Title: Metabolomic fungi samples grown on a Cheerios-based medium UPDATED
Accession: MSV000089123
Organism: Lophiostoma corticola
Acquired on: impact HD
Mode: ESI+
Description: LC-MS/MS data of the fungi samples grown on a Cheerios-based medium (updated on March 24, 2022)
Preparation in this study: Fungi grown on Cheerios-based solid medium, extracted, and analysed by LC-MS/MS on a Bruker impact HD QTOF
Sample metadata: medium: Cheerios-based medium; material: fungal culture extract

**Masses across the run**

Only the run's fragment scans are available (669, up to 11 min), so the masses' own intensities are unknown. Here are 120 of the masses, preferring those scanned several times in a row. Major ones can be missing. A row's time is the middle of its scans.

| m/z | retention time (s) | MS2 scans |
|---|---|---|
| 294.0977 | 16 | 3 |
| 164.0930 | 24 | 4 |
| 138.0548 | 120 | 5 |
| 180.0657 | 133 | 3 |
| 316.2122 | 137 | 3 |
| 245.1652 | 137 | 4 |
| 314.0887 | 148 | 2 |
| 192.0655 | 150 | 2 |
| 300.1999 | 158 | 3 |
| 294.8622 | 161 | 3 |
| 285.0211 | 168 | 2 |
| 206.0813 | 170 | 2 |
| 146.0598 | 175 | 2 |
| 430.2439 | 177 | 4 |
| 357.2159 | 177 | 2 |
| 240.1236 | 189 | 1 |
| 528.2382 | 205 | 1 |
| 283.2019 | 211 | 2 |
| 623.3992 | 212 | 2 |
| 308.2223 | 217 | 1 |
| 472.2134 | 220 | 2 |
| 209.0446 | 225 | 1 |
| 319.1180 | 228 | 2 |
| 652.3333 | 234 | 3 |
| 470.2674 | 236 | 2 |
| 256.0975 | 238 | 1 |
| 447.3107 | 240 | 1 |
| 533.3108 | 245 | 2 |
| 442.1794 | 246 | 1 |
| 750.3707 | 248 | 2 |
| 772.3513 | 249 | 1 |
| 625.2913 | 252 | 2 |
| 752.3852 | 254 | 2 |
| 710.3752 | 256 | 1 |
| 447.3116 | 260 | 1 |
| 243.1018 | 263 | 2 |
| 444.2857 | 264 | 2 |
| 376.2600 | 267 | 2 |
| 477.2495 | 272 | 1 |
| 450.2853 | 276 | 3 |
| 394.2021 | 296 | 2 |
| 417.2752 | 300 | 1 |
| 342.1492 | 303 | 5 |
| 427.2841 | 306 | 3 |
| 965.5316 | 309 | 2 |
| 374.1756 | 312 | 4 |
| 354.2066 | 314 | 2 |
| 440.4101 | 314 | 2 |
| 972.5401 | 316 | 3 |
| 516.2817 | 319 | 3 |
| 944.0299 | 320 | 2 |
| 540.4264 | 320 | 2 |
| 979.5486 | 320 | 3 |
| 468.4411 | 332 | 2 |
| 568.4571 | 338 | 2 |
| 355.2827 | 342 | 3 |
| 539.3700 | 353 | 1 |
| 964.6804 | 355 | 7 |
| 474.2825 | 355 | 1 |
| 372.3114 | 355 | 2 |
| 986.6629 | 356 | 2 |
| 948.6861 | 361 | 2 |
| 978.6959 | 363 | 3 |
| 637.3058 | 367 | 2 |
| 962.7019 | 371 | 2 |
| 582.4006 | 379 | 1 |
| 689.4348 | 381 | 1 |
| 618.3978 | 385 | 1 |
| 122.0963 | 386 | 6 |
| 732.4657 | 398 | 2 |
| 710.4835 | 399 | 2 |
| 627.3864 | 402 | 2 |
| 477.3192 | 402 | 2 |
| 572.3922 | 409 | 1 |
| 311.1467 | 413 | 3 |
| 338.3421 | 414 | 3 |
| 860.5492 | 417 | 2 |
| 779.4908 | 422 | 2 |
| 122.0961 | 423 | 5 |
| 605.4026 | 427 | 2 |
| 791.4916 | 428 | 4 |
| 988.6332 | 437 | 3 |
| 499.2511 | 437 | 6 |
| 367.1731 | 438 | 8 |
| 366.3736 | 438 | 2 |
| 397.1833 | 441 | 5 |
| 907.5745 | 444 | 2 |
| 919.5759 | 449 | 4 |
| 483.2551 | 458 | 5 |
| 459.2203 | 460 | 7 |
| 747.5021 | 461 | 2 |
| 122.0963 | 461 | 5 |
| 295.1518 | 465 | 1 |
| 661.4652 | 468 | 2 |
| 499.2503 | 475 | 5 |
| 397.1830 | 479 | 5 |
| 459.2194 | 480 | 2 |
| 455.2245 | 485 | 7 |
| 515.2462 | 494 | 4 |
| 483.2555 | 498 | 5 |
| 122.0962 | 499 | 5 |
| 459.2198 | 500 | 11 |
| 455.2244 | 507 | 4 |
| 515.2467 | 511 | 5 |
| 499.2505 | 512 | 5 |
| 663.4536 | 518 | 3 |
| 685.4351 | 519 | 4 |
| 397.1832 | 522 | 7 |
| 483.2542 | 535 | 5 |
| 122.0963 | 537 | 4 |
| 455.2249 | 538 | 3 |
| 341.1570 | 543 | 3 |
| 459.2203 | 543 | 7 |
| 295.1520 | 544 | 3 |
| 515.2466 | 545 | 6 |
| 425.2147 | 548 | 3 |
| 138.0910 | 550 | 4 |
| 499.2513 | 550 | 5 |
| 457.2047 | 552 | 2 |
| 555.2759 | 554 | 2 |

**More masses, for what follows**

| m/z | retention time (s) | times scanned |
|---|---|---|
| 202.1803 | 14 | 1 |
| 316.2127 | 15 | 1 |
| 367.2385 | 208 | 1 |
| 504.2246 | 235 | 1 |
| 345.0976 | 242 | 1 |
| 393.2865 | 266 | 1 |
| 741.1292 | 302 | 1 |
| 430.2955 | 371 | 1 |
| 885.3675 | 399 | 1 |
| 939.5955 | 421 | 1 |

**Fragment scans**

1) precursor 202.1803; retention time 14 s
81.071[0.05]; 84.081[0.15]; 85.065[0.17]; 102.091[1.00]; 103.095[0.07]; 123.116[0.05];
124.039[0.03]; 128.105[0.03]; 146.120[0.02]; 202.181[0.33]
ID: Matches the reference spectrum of 4-Hydroxy-1-(2-hydroxyethyl)-2,2,6,6-tetramethylpiperidine. Formula C11H23NO2, ion [M+H]+, structure CC1(C)CC(O)CC(C)(C)N1CCO.

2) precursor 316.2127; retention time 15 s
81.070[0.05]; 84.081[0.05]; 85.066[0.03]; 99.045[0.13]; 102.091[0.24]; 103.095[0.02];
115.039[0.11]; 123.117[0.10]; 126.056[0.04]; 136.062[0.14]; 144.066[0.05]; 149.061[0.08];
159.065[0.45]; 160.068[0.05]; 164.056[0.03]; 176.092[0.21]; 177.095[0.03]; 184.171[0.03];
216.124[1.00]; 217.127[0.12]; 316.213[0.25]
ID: [M+H]+ of C16H29NO5; a weak lead is COC(=O)CCC(=O)OCCN1C(C)(C)CC(O)CC1(C)C or something close to it.
Possible structures for C16H29NO5 [M+H]+ (probability): COC(=O)CCC(=O)OCCN1C(C)(C)CC(O)CC1(C)C 37% | C=C(CC(=O)OC)OOCCN1C(C)(C)CC(O)CC1(C)C 6% | COC(=O)CCC(=O)OCCN1C(C)(C)CCC(O)C1(C)C 3% | something else 54%

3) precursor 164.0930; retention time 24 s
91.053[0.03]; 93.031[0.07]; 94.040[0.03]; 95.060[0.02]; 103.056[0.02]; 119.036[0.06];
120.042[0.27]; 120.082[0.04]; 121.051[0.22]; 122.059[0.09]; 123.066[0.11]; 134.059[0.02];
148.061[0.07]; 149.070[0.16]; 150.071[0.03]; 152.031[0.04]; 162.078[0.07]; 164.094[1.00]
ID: Fragments: 148.061 C6H6N5+, 121.051 C5H5N4+, 119.036 C5H3N4+. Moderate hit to 6-dimethylaminopurine, CN(C)c1ncnc2nc[nH]c12; C7H9N5 as [M+H]+. The formula is firmer than the structure. Class: Organoheterocyclic compounds / Imidazopyrimidines.

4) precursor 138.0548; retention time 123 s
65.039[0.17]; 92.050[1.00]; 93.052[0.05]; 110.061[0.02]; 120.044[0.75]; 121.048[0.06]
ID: Assigned product ions: 120.044 C7H6NO+, 92.050 C6H6N+. [M+H]+ of 2-Aminobenzoic acid (C7H7NO2); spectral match. c1(C(=O)O)ccccc1N Ambiguous: 2-Pyridylacetic acid (O=C(O)Cc1ccccn1) fits too. Belongs to Benzene and substituted derivatives.

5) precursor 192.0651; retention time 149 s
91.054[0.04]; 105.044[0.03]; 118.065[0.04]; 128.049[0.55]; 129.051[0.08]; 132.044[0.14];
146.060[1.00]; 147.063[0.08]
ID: Losses: CH2O2 (formic acid (or H2O + CO)) to 146.060, C2H4O2 (acetic acid) to 132.044. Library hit: (2-oxo-2,3-dihydro-1H-indol-3-yl)acetic acid; C10H9NO3; [M+H]+; O=C(O)CC1C(O)=Nc2ccccc21. Alternative with the same formula: 2-oxo-1,2,3,4-tetrahydroquinoline-4-carboxylic acid (O=C1CC(C(=O)O)c2ccccc2N1). Belongs to Indoles and derivatives.

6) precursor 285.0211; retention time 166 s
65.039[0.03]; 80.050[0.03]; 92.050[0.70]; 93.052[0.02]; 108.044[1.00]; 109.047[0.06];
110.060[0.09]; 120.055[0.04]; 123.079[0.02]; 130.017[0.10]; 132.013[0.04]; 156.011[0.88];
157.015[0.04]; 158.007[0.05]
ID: Peaks explained: 156.011 C6H6NO2S+, 108.044 C6H6NO+, 92.050 C6H6N+. Sulfachloropyridazine, C10H9ClN4O2S, [M+H]+, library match (level 2). SMILES Nc1ccc(S(=O)(=O)Nc2ccc(Cl)nn2)cc1. Class: Benzenoids > Benzene and substituted derivatives.

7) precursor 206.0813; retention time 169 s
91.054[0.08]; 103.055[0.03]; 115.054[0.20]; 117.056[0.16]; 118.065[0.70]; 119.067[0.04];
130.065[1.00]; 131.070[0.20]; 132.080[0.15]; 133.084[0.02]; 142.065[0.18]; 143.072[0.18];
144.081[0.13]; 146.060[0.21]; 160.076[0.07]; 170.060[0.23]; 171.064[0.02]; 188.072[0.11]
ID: Assigned product ions: 170.060 C11H8NO+, 146.060 C9H8NO+, 142.065 C10H8N+, 130.065 C9H8N+, 118.065 C8H8N+, 115.054 C9H7+. [M+H]+ of Indolelactic acid (C11H11NO3); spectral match. O=C(O)C(O)Cc1c[nH]c2ccccc12. (Organoheterocyclic compounds > Indoles and derivatives)

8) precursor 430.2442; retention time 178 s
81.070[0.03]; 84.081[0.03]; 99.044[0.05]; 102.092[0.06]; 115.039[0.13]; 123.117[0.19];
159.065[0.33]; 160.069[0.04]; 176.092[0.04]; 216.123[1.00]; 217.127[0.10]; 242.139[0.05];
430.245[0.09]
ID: Assigned ions: 216.123 C10H18NO4+, 159.065 C7H11O4+, 123.117 C9H15+. [M+H]+ of C21H35NO8, probably COC(=O)CCC(=O)OCCN1C(C)(C)CC(OC(=O)CCC(=O)OC)CC1(C)C. Likely class: Carboxylic acids and derivatives.
Possible structures for C21H35NO8 [M+H]+ (probability): COC(=O)CCC(=O)OCCN1C(C)(C)CC(OC(=O)CCC(=O)OC)CC1(C)C 78% | something else 22%

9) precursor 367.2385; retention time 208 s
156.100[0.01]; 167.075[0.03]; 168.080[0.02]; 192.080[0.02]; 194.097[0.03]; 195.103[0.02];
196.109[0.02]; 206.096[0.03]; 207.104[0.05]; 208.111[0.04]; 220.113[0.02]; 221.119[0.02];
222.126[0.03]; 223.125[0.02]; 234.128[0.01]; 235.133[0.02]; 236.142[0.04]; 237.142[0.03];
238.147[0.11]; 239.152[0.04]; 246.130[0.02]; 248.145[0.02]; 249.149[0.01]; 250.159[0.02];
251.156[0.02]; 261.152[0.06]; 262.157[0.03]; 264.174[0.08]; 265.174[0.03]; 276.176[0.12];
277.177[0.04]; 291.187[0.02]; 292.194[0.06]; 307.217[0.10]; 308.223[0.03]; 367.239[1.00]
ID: Fragments: 307.217 C21H27N2+, 276.176 C20H22N+, 264.174 C19H22N+, 208.111 C15H14N+, 206.096 C15H12N+, 194.097 C14H12N+. Putatively Fumigaclavine C (C23H30N2O2, [M+H]+): c1(C(C)(C)C=C)[nH]c2cccc3c2c1CC1C3C(OC(C)=O)C(C)CN1C. Class: Ergoline and derivatives.

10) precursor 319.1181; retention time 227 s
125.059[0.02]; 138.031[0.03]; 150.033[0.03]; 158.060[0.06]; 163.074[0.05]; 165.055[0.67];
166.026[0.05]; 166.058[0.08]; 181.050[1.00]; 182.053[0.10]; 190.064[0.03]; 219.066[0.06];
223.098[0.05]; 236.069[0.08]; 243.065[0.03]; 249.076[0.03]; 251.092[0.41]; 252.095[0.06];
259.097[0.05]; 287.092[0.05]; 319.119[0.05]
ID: Assigned ions: 181.050 C9H9O4+, 165.055 C9H9O3+. C17H18O6, seen as [M+H]+. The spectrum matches Dechlorogriseofulvin, COC1=CC(=O)CC(C)C12Oc1cc(OC)cc(OC)c1C2=O (MSI level 2). Class: Organoheterocyclic compounds > Benzofurans.

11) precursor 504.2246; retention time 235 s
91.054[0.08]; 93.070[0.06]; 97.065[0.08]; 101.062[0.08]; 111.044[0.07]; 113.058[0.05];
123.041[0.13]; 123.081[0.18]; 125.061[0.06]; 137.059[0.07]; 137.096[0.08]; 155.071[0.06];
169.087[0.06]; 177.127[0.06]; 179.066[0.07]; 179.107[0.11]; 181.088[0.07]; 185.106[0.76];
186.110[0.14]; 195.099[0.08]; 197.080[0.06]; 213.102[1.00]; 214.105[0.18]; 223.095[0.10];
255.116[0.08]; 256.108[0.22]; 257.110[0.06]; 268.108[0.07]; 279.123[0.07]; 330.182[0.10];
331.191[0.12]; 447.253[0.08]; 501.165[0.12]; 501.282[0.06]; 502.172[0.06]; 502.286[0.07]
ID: Fragments: 256.108 C14H14N3O2+, 213.102 C13H13N2O+. [M+H]+ of C27H29N5O5; probably Scequinadoline I, CC(C)C1(O)NC(=O)C(CC2(O)c3ccccc3N3C(=O)C(C)(C)NC32)n2c1nc1ccccc1c2=O or a near isomer.
Possible structures for C27H29N5O5 [M+H]+ (probability): Scequinadoline I, CC(C)C1(O)NC(=O)C(CC2(O)c3ccccc3N3C(=O)C(C)(C)NC32)n2c1nc1ccccc1c2=O 39% | something else 61%

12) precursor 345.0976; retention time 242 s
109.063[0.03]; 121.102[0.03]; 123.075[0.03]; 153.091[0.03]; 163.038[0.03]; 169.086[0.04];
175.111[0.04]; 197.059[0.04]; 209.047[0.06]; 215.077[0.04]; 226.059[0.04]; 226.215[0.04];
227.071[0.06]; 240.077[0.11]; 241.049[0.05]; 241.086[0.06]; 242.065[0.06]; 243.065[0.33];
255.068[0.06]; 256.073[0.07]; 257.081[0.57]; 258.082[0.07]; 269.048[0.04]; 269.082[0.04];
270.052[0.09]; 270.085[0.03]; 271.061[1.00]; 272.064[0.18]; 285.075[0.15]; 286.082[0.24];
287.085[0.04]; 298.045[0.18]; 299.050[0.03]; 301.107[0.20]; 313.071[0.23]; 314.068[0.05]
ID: Fragments: 313.071 C17H13O6+, 301.107 C17H17O5+, 285.075 C16H13O5+, 271.061 C15H11O5+, 257.081 C15H13O4+, 243.065 C14H11O4+. Level 3: C18H16O7 | [M+H]+ | Trypacidin or isomer | COC(=O)C1=CC(=O)C=C(OC)C12Oc1cc(C)cc(OC)c1C2=O. Class: Organoheterocyclic compounds / Benzofurans.

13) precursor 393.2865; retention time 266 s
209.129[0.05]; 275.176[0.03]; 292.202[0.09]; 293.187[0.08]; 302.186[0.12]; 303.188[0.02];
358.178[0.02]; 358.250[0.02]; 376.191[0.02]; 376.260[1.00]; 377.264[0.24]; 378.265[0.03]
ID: Precursor loses NH3 to 376.260. [M+NH4]+ of C21H33N3O3; best candidate, uncertain: CC(C)(C)C(=O)Nc1cc(NC(=O)C(C)(C)C)cc(NC(=O)C(C)(C)C)c1. Likely class: Benzene and substituted derivatives.
Possible structures for C21H33N3O3 [M+NH4]+ (probability): CC(C)(C)C(=O)Nc1cc(NC(=O)C(C)(C)C)cc(NC(=O)C(C)(C)C)c1 67% | N-[3,5-bis(2-methylbutanoylamino)phenyl]-2-methylbutanamide, CCC(C)C(=O)Nc1cc(NC(=O)C(C)CC)cc(NC(=O)C(C)CC)c1 5% | something else 28%

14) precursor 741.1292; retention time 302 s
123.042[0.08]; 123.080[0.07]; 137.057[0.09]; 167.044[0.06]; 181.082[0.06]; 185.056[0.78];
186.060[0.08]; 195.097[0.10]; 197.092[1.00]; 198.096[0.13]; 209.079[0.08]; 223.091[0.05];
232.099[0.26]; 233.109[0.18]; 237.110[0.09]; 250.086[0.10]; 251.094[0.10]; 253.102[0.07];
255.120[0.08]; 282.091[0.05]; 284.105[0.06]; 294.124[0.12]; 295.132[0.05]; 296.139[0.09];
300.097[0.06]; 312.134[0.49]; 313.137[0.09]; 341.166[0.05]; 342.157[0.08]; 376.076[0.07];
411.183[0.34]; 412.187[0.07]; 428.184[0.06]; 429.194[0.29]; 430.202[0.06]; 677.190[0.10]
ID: Level 3: C32H32N6O7S4 | [M+H]+ | Preussiadin A 130040 or isomer | CC(C)C12C(=O)N3C4Nc5ccccc5C4(C45c6ccccc6NC4N4C(=O)C6(CO)N(C)C(=O)C4(C5O)S6=S)C(O)C3(C(=O)N1C)S2=S Alternative with the same formula: Leptosin C (CC(C)C12SSC3(C(=O)N1C)C(O)C1(C45c6ccccc6NC4N4C(=O)C6(CO)SSC4(C(=O)N6C)C5O)c4ccccc4NC1N3C2=O). Class: Indoles and derivatives.

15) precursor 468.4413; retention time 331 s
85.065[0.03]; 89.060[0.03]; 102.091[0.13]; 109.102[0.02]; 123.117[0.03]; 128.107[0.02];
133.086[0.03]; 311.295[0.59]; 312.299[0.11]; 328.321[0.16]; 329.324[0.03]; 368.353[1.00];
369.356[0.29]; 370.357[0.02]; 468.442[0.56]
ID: Peaks explained: 368.353 C23H46NO2+, 328.321 C20H42NO2+, 311.295 C20H39O2+, 102.091 C5H12NO+. [M+H]+ of C29H57NO3; a weak lead is CCCCCCCCCCCCCCCCCC(=O)OCCN1C(C)(C)CC(O)CC1(C)C or something close to it. Likely class: Fatty Acyls.

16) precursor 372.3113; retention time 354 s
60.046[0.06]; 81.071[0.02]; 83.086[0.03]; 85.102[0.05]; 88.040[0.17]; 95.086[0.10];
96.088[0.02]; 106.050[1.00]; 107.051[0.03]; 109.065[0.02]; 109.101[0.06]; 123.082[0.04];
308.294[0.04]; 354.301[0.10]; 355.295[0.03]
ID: Assigned ions: 354.301 C21H40NO3+, 106.050 C3H8NO3+, 88.040 C3H6NO2+. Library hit: Ser-C18:0; C21H41NO4; [M+H]+; CCCCCCCCCCCCCCCCCC(=O)NC(CO)C(=O)O. Branching and double-bond position are not determined by this spectrum.

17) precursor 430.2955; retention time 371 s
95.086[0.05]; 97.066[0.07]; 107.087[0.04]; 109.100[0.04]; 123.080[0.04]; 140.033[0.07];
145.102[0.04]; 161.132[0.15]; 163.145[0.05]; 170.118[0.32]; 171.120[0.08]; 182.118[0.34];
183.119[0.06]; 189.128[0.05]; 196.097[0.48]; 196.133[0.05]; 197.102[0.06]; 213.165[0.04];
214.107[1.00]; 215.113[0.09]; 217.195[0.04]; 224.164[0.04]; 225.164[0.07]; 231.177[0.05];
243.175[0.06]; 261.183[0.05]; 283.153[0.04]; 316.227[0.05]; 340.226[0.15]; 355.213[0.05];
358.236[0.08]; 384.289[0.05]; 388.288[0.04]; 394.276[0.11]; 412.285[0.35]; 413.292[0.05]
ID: Neutral losses: H2O (water) to 412.285. Level 2: C26H39NO4 | [M+H]+ | CCC(C)c1c(O)c(C(=O)C2C3C(C)CC(C)CC3C=CC2C2(C)OC2C)c(O)n1C

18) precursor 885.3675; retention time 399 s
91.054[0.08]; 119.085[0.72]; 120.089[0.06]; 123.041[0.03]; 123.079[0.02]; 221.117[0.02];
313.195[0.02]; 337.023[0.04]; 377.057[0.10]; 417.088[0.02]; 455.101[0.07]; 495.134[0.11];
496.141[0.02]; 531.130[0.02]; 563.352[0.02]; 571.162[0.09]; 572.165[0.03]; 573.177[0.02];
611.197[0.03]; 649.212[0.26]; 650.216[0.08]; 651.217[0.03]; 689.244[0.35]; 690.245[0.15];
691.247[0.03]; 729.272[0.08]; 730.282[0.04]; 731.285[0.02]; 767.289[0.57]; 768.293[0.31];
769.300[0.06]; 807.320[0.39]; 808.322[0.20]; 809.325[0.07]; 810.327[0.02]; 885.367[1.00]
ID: Precursor loses C6H6 to 807.320. Fragments: 807.320 C47H53O8P2+, 767.289 C44H49O8P2+, 729.272 C41H47O8P2+, 377.057 C21H14O5P+, 119.085 C9H11+, 91.054 C7H7+. [M+H]+ of C53H58O8P2; best candidate, uncertain: CC(C)(c1ccccc1)c1ccc(OP2(=O)OCC3(CO2)COP(=O)(Oc2ccc(C(C)(C)c4ccccc4)cc2C(C)(C)c2ccccc2)OC3)c(C(C)(C)c2ccccc2)c1.
Possible structures for C53H58O8P2 [M+H]+ (probability): CC(C)(c1ccccc1)c1ccc(OP2(=O)OCC3(CO2)COP(=O)(Oc2ccc(C(C)(C)c4ccccc4)cc2C(C)(C)c2ccccc2)OC3)c(C(C)(C)c2ccccc2)c1 55% | something else 45%

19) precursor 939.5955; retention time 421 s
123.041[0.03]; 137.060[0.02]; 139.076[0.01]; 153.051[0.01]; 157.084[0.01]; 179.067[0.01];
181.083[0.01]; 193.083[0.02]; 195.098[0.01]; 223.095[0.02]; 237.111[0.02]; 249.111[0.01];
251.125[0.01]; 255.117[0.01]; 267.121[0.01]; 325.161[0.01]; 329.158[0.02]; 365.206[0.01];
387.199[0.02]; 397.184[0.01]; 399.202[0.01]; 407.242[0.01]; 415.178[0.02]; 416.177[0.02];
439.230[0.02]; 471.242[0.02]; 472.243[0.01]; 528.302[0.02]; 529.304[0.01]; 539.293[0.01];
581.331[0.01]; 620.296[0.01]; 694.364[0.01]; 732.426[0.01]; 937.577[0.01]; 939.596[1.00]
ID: [M+Na]+ of C56H84O10; best candidate, uncertain: CC(C)(C)c1cc(CCC(=O)OCC(CO)(COC(=O)CCc2cc(C(C)(C)C)c(O)c(C(C)(C)C)c2)COC(=O)CCc2cc(C(C)(C)C)c(O)c(C(C)(C)C)c2)cc(C(C)(C)C)c1O. Another ion of the same compound would help confirm this.

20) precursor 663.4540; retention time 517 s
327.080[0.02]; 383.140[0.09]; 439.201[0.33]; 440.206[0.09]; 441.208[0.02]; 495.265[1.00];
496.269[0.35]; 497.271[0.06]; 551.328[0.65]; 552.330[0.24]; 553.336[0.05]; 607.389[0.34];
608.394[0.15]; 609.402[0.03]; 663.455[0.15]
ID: Assigned ions: 551.328 C34H48O4P+, 495.265 C30H40O4P+, 383.140 C22H24O4P+. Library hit: Tris(2,4-di-tert-butylphenyl)phosphate; C42H63O4P; [M+H]+; CC(C)(C)c1ccc(OP(=O)(Oc2ccc(C(C)(C)C)cc2C(C)(C)C)Oc2ccc(C(C)(C)C)cc2C(C)(C)C)c(C(C)(C)C)c1. Compound class: Organic phosphoric acids and derivatives.

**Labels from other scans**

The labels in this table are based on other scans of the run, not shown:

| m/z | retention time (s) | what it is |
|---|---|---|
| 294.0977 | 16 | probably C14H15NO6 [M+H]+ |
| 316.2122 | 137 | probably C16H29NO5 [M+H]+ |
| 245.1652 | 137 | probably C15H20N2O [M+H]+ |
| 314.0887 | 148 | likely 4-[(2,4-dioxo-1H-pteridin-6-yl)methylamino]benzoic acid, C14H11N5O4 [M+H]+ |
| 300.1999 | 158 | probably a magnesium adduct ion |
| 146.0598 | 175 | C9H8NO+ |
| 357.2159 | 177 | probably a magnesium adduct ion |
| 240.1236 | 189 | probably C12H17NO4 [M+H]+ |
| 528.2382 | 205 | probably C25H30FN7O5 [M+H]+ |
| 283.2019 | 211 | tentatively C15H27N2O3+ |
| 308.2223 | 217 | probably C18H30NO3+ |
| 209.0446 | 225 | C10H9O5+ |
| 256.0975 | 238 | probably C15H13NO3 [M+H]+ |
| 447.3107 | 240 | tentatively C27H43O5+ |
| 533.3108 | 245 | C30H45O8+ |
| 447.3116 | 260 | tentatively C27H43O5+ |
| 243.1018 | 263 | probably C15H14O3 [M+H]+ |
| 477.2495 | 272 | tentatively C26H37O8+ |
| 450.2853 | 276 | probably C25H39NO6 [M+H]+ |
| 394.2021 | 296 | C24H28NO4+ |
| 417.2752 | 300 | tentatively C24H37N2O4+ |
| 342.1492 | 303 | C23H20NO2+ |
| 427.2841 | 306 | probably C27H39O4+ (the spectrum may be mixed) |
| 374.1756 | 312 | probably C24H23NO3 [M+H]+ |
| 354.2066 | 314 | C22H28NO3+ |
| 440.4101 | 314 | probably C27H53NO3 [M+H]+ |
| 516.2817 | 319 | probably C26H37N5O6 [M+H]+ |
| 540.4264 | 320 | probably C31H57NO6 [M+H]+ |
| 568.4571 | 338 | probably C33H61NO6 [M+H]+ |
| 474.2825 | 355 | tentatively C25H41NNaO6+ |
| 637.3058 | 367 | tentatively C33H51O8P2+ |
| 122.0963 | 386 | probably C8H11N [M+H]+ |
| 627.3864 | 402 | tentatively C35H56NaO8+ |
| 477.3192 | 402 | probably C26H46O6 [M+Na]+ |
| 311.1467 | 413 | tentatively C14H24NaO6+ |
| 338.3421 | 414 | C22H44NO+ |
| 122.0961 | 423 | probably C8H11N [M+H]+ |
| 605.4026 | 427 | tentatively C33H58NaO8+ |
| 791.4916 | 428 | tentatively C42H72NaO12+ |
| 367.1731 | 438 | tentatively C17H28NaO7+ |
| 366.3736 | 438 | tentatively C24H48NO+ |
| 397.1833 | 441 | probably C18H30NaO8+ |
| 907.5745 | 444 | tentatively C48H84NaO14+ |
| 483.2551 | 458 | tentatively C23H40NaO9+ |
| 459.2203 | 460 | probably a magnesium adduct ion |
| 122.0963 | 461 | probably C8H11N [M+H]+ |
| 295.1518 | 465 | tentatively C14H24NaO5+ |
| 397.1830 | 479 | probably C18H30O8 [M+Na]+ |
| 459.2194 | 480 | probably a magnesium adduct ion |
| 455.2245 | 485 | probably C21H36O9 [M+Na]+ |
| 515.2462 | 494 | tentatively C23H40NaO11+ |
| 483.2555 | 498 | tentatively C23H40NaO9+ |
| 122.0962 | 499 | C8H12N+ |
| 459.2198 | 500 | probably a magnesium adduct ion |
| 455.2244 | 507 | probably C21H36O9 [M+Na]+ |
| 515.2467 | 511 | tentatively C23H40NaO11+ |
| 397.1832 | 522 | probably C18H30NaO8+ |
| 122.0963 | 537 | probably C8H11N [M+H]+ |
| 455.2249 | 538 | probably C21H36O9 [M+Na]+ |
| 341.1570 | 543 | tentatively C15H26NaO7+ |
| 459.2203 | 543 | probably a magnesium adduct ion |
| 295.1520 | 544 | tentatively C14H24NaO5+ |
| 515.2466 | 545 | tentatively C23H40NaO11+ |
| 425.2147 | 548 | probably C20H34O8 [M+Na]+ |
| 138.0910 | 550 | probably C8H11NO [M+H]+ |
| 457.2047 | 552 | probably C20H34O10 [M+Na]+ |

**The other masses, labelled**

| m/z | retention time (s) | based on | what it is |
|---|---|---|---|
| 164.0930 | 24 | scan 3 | tentatively 6-dimethylaminopurine or an isomer, C7H9N5 [M+H]+ |
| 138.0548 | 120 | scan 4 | putatively 2-Aminobenzoic acid or an isomer, C7H7NO2 [M+H]+ |
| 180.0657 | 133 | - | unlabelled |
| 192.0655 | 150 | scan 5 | putatively (2-oxo-2,3-dihydro-1H-indol-3-yl)acetic acid or an isomer, C10H9NO3 [M+H]+ |
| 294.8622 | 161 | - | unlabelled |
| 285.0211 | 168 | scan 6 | putatively Sulfachloropyridazine, C10H9ClN4O2S [M+H]+, often an added standard |
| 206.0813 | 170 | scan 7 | putatively Indolelactic acid, C11H11NO3 [M+H]+ |
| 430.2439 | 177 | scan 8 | likely COC(=O)CCC(=O)OCCN1C(C)(C)CC(OC(=O)CCC(=O)OC)CC1(C)C, C21H35NO8 [M+H]+, usually a lab contaminant |
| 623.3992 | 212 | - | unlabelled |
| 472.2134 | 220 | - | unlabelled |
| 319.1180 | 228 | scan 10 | putatively Dechlorogriseofulvin, C17H18O6 [M+H]+ |
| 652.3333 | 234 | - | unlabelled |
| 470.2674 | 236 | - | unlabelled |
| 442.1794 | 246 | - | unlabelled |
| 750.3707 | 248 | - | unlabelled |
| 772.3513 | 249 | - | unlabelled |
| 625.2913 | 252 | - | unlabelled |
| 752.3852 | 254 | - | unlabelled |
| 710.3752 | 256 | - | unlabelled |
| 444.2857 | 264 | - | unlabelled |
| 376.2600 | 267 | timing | probably [M+H]+ of the molecule that gives 393.2865 (C21H33N3O3), usually a lab contaminant |
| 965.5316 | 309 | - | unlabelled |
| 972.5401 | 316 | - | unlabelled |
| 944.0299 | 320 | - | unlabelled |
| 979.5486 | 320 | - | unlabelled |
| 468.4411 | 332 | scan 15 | tentatively CCCCCCCCCCCCCCCCCC(=O)OCCN1C(C)(C)CC(O)CC1(C)C or an isomer, C29H57NO3 [M+H]+, usually a lab contaminant |
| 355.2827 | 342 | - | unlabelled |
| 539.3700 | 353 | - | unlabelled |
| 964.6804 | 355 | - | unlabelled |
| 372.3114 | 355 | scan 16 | putatively Ser-C18:0 or an isomer, C21H41NO4 [M+H]+ |
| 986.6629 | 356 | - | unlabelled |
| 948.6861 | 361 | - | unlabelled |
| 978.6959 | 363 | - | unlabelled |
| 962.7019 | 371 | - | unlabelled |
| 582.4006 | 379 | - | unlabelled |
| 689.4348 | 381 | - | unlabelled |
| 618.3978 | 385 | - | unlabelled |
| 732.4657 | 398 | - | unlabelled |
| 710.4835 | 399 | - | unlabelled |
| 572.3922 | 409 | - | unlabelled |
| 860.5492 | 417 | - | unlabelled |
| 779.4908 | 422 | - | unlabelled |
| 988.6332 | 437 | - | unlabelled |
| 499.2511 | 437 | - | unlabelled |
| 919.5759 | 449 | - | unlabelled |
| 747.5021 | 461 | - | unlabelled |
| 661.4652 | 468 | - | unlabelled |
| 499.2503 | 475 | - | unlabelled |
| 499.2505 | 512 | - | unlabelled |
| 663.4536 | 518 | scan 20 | putatively Tris(2,4-di-tert-butylphenyl)phosphate, C42H63O4P [M+H]+, usually a lab contaminant |
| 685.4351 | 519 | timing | probably [M+Na]+ of the molecule that gives 663.4536 (putatively Tris(2,4-di-tert-butylphenyl)phosphate), usually a lab contaminant |
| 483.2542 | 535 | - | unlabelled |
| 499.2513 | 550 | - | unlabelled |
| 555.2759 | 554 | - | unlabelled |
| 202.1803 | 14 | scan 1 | putatively 4-Hydroxy-1-(2-hydroxyethyl)-2,2,6,6-tetramethylpiperidine, C11H23NO2 [M+H]+, usually a lab contaminant |
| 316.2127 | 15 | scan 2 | tentatively COC(=O)CCC(=O)OCCN1C(C)(C)CC(O)CC1(C)C or an isomer, C16H29NO5 [M+H]+, usually a lab contaminant |
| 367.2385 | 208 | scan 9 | putatively Fumigaclavine C, C23H30N2O2 [M+H]+ |
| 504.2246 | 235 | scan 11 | likely Scequinadoline I or an isomer, C27H29N5O5 [M+H]+ |
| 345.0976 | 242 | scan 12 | tentatively Trypacidin or an isomer, C18H16O7 [M+H]+ |
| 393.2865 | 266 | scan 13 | tentatively CC(C)(C)C(=O)Nc1cc(NC(=O)C(C)(C)C)cc(NC(=O)C(C)(C)C)c1, C21H33N3O3 [M+NH4]+, usually a lab contaminant |
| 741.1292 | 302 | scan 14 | tentatively Preussiadin A 130040 or an isomer, C32H32N6O7S4 [M+H]+ |
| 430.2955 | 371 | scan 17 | putatively CCC(C)c1c(O)c(C(=O)C2C3C(C)CC(C)CC3C=CC2C2(C)OC2C)c(O)n1C, C26H39NO4 [M+H]+ |
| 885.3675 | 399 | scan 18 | tentatively CC(C)(c1ccccc1)c1ccc(OP2(=O)OCC3(CO2)COP(=O)(Oc2ccc(C(C)(C)c4ccccc4)cc2C(C)(C)c2ccccc2)OC3)c(C(C)(C)c2ccccc2)c1, C53H58O8P2 [M+H]+, usually a lab contaminant |
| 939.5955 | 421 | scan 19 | tentatively CC(C)(C)c1cc(CCC(=O)OCC(CO)(COC(=O)CCc2cc(C(C)(C)C)c(O)c(C(C)(C)C)c2)COC(=O)CCc2cc(C(C)(C)C)c(O)c(C(C)(C)C)c2)cc(C(C)(C)C)c1O, C56H84O10 [M+Na]+, usually a lab contaminant |

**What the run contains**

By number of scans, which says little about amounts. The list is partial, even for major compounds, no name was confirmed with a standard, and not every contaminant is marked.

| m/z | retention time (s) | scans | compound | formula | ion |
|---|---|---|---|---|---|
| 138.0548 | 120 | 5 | putatively 2-Aminobenzoic acid or an isomer | C7H7NO2 | [M+H]+ |
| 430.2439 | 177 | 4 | likely COC(=O)CCC(=O)OCCN1C(C)(C)CC(OC(=O)CCC(=O)OC)CC1(C)C, usually a lab contaminant | C21H35NO8 | [M+H]+ |
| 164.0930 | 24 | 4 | tentatively 6-dimethylaminopurine or an isomer | C7H9N5 | [M+H]+ |
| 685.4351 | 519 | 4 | putatively Tris(2,4-di-tert-butylphenyl)phosphate, usually a lab contaminant | C42H63O4P | probably [M+Na]+ |
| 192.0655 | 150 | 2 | putatively (2-oxo-2,3-dihydro-1H-indol-3-yl)acetic acid or an isomer | C10H9NO3 | [M+H]+ |
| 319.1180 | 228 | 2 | putatively Dechlorogriseofulvin | C17H18O6 | [M+H]+ |
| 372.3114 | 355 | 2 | putatively Ser-C18:0 or an isomer | C21H41NO4 | [M+H]+ |
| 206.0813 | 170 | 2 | putatively Indolelactic acid | C11H11NO3 | [M+H]+ |
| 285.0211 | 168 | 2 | putatively Sulfachloropyridazine, often an added standard | C10H9ClN4O2S | [M+H]+ |
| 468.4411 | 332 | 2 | tentatively CCCCCCCCCCCCCCCCCC(=O)OCCN1C(C)(C)CC(O)CC1(C)C or an isomer, usually a lab contaminant | C29H57NO3 | [M+H]+ |
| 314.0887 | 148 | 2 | likely 4-[(2,4-dioxo-1H-pteridin-6-yl)methylamino]benzoic acid | C14H11N5O4 | [M+H]+ |
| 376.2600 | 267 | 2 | tentatively CC(C)(C)C(=O)Nc1cc(NC(=O)C(C)(C)C)cc(NC(=O)C(C)(C)C)c1, usually a lab contaminant | C21H33N3O3 | probably [M+H]+ |
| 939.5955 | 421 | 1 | tentatively CC(C)(C)c1cc(CCC(=O)OCC(CO)(COC(=O)CCc2cc(C(C)(C)C)c(O)c(C(C)(C)C)c2)COC(=O)CCc2cc(C(C)(C)C)c(O)c(C(C)(C)C)c2)cc(C(C)(C)C)c1O, usually a lab contaminant | C56H84O10 | [M+Na]+ |
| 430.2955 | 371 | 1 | putatively CCC(C)c1c(O)c(C(=O)C2C3C(C)CC(C)CC3C=CC2C2(C)OC2C)c(O)n1C | C26H39NO4 | [M+H]+ |
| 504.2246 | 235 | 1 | likely Scequinadoline I or an isomer | C27H29N5O5 | [M+H]+ |
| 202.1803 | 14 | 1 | putatively 4-Hydroxy-1-(2-hydroxyethyl)-2,2,6,6-tetramethylpiperidine, usually a lab contaminant | C11H23NO2 | [M+H]+ |
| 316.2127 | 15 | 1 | tentatively COC(=O)CCC(=O)OCCN1C(C)(C)CC(O)CC1(C)C or an isomer, usually a lab contaminant | C16H29NO5 | [M+H]+ |
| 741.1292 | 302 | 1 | tentatively Preussiadin A 130040 or an isomer | C32H32N6O7S4 | [M+H]+ |
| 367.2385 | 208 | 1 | putatively Fumigaclavine C | C23H30N2O2 | [M+H]+ |
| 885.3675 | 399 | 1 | tentatively CC(C)(c1ccccc1)c1ccc(OP2(=O)OCC3(CO2)COP(=O)(Oc2ccc(C(C)(C)c4ccccc4)cc2C(C)(C)c2ccccc2)OC3)c(C(C)(C)c2ccccc2)c1, usually a lab contaminant | C53H58O8P2 | [M+H]+ |
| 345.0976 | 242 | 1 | tentatively Trypacidin or an isomer | C18H16O7 | [M+H]+ |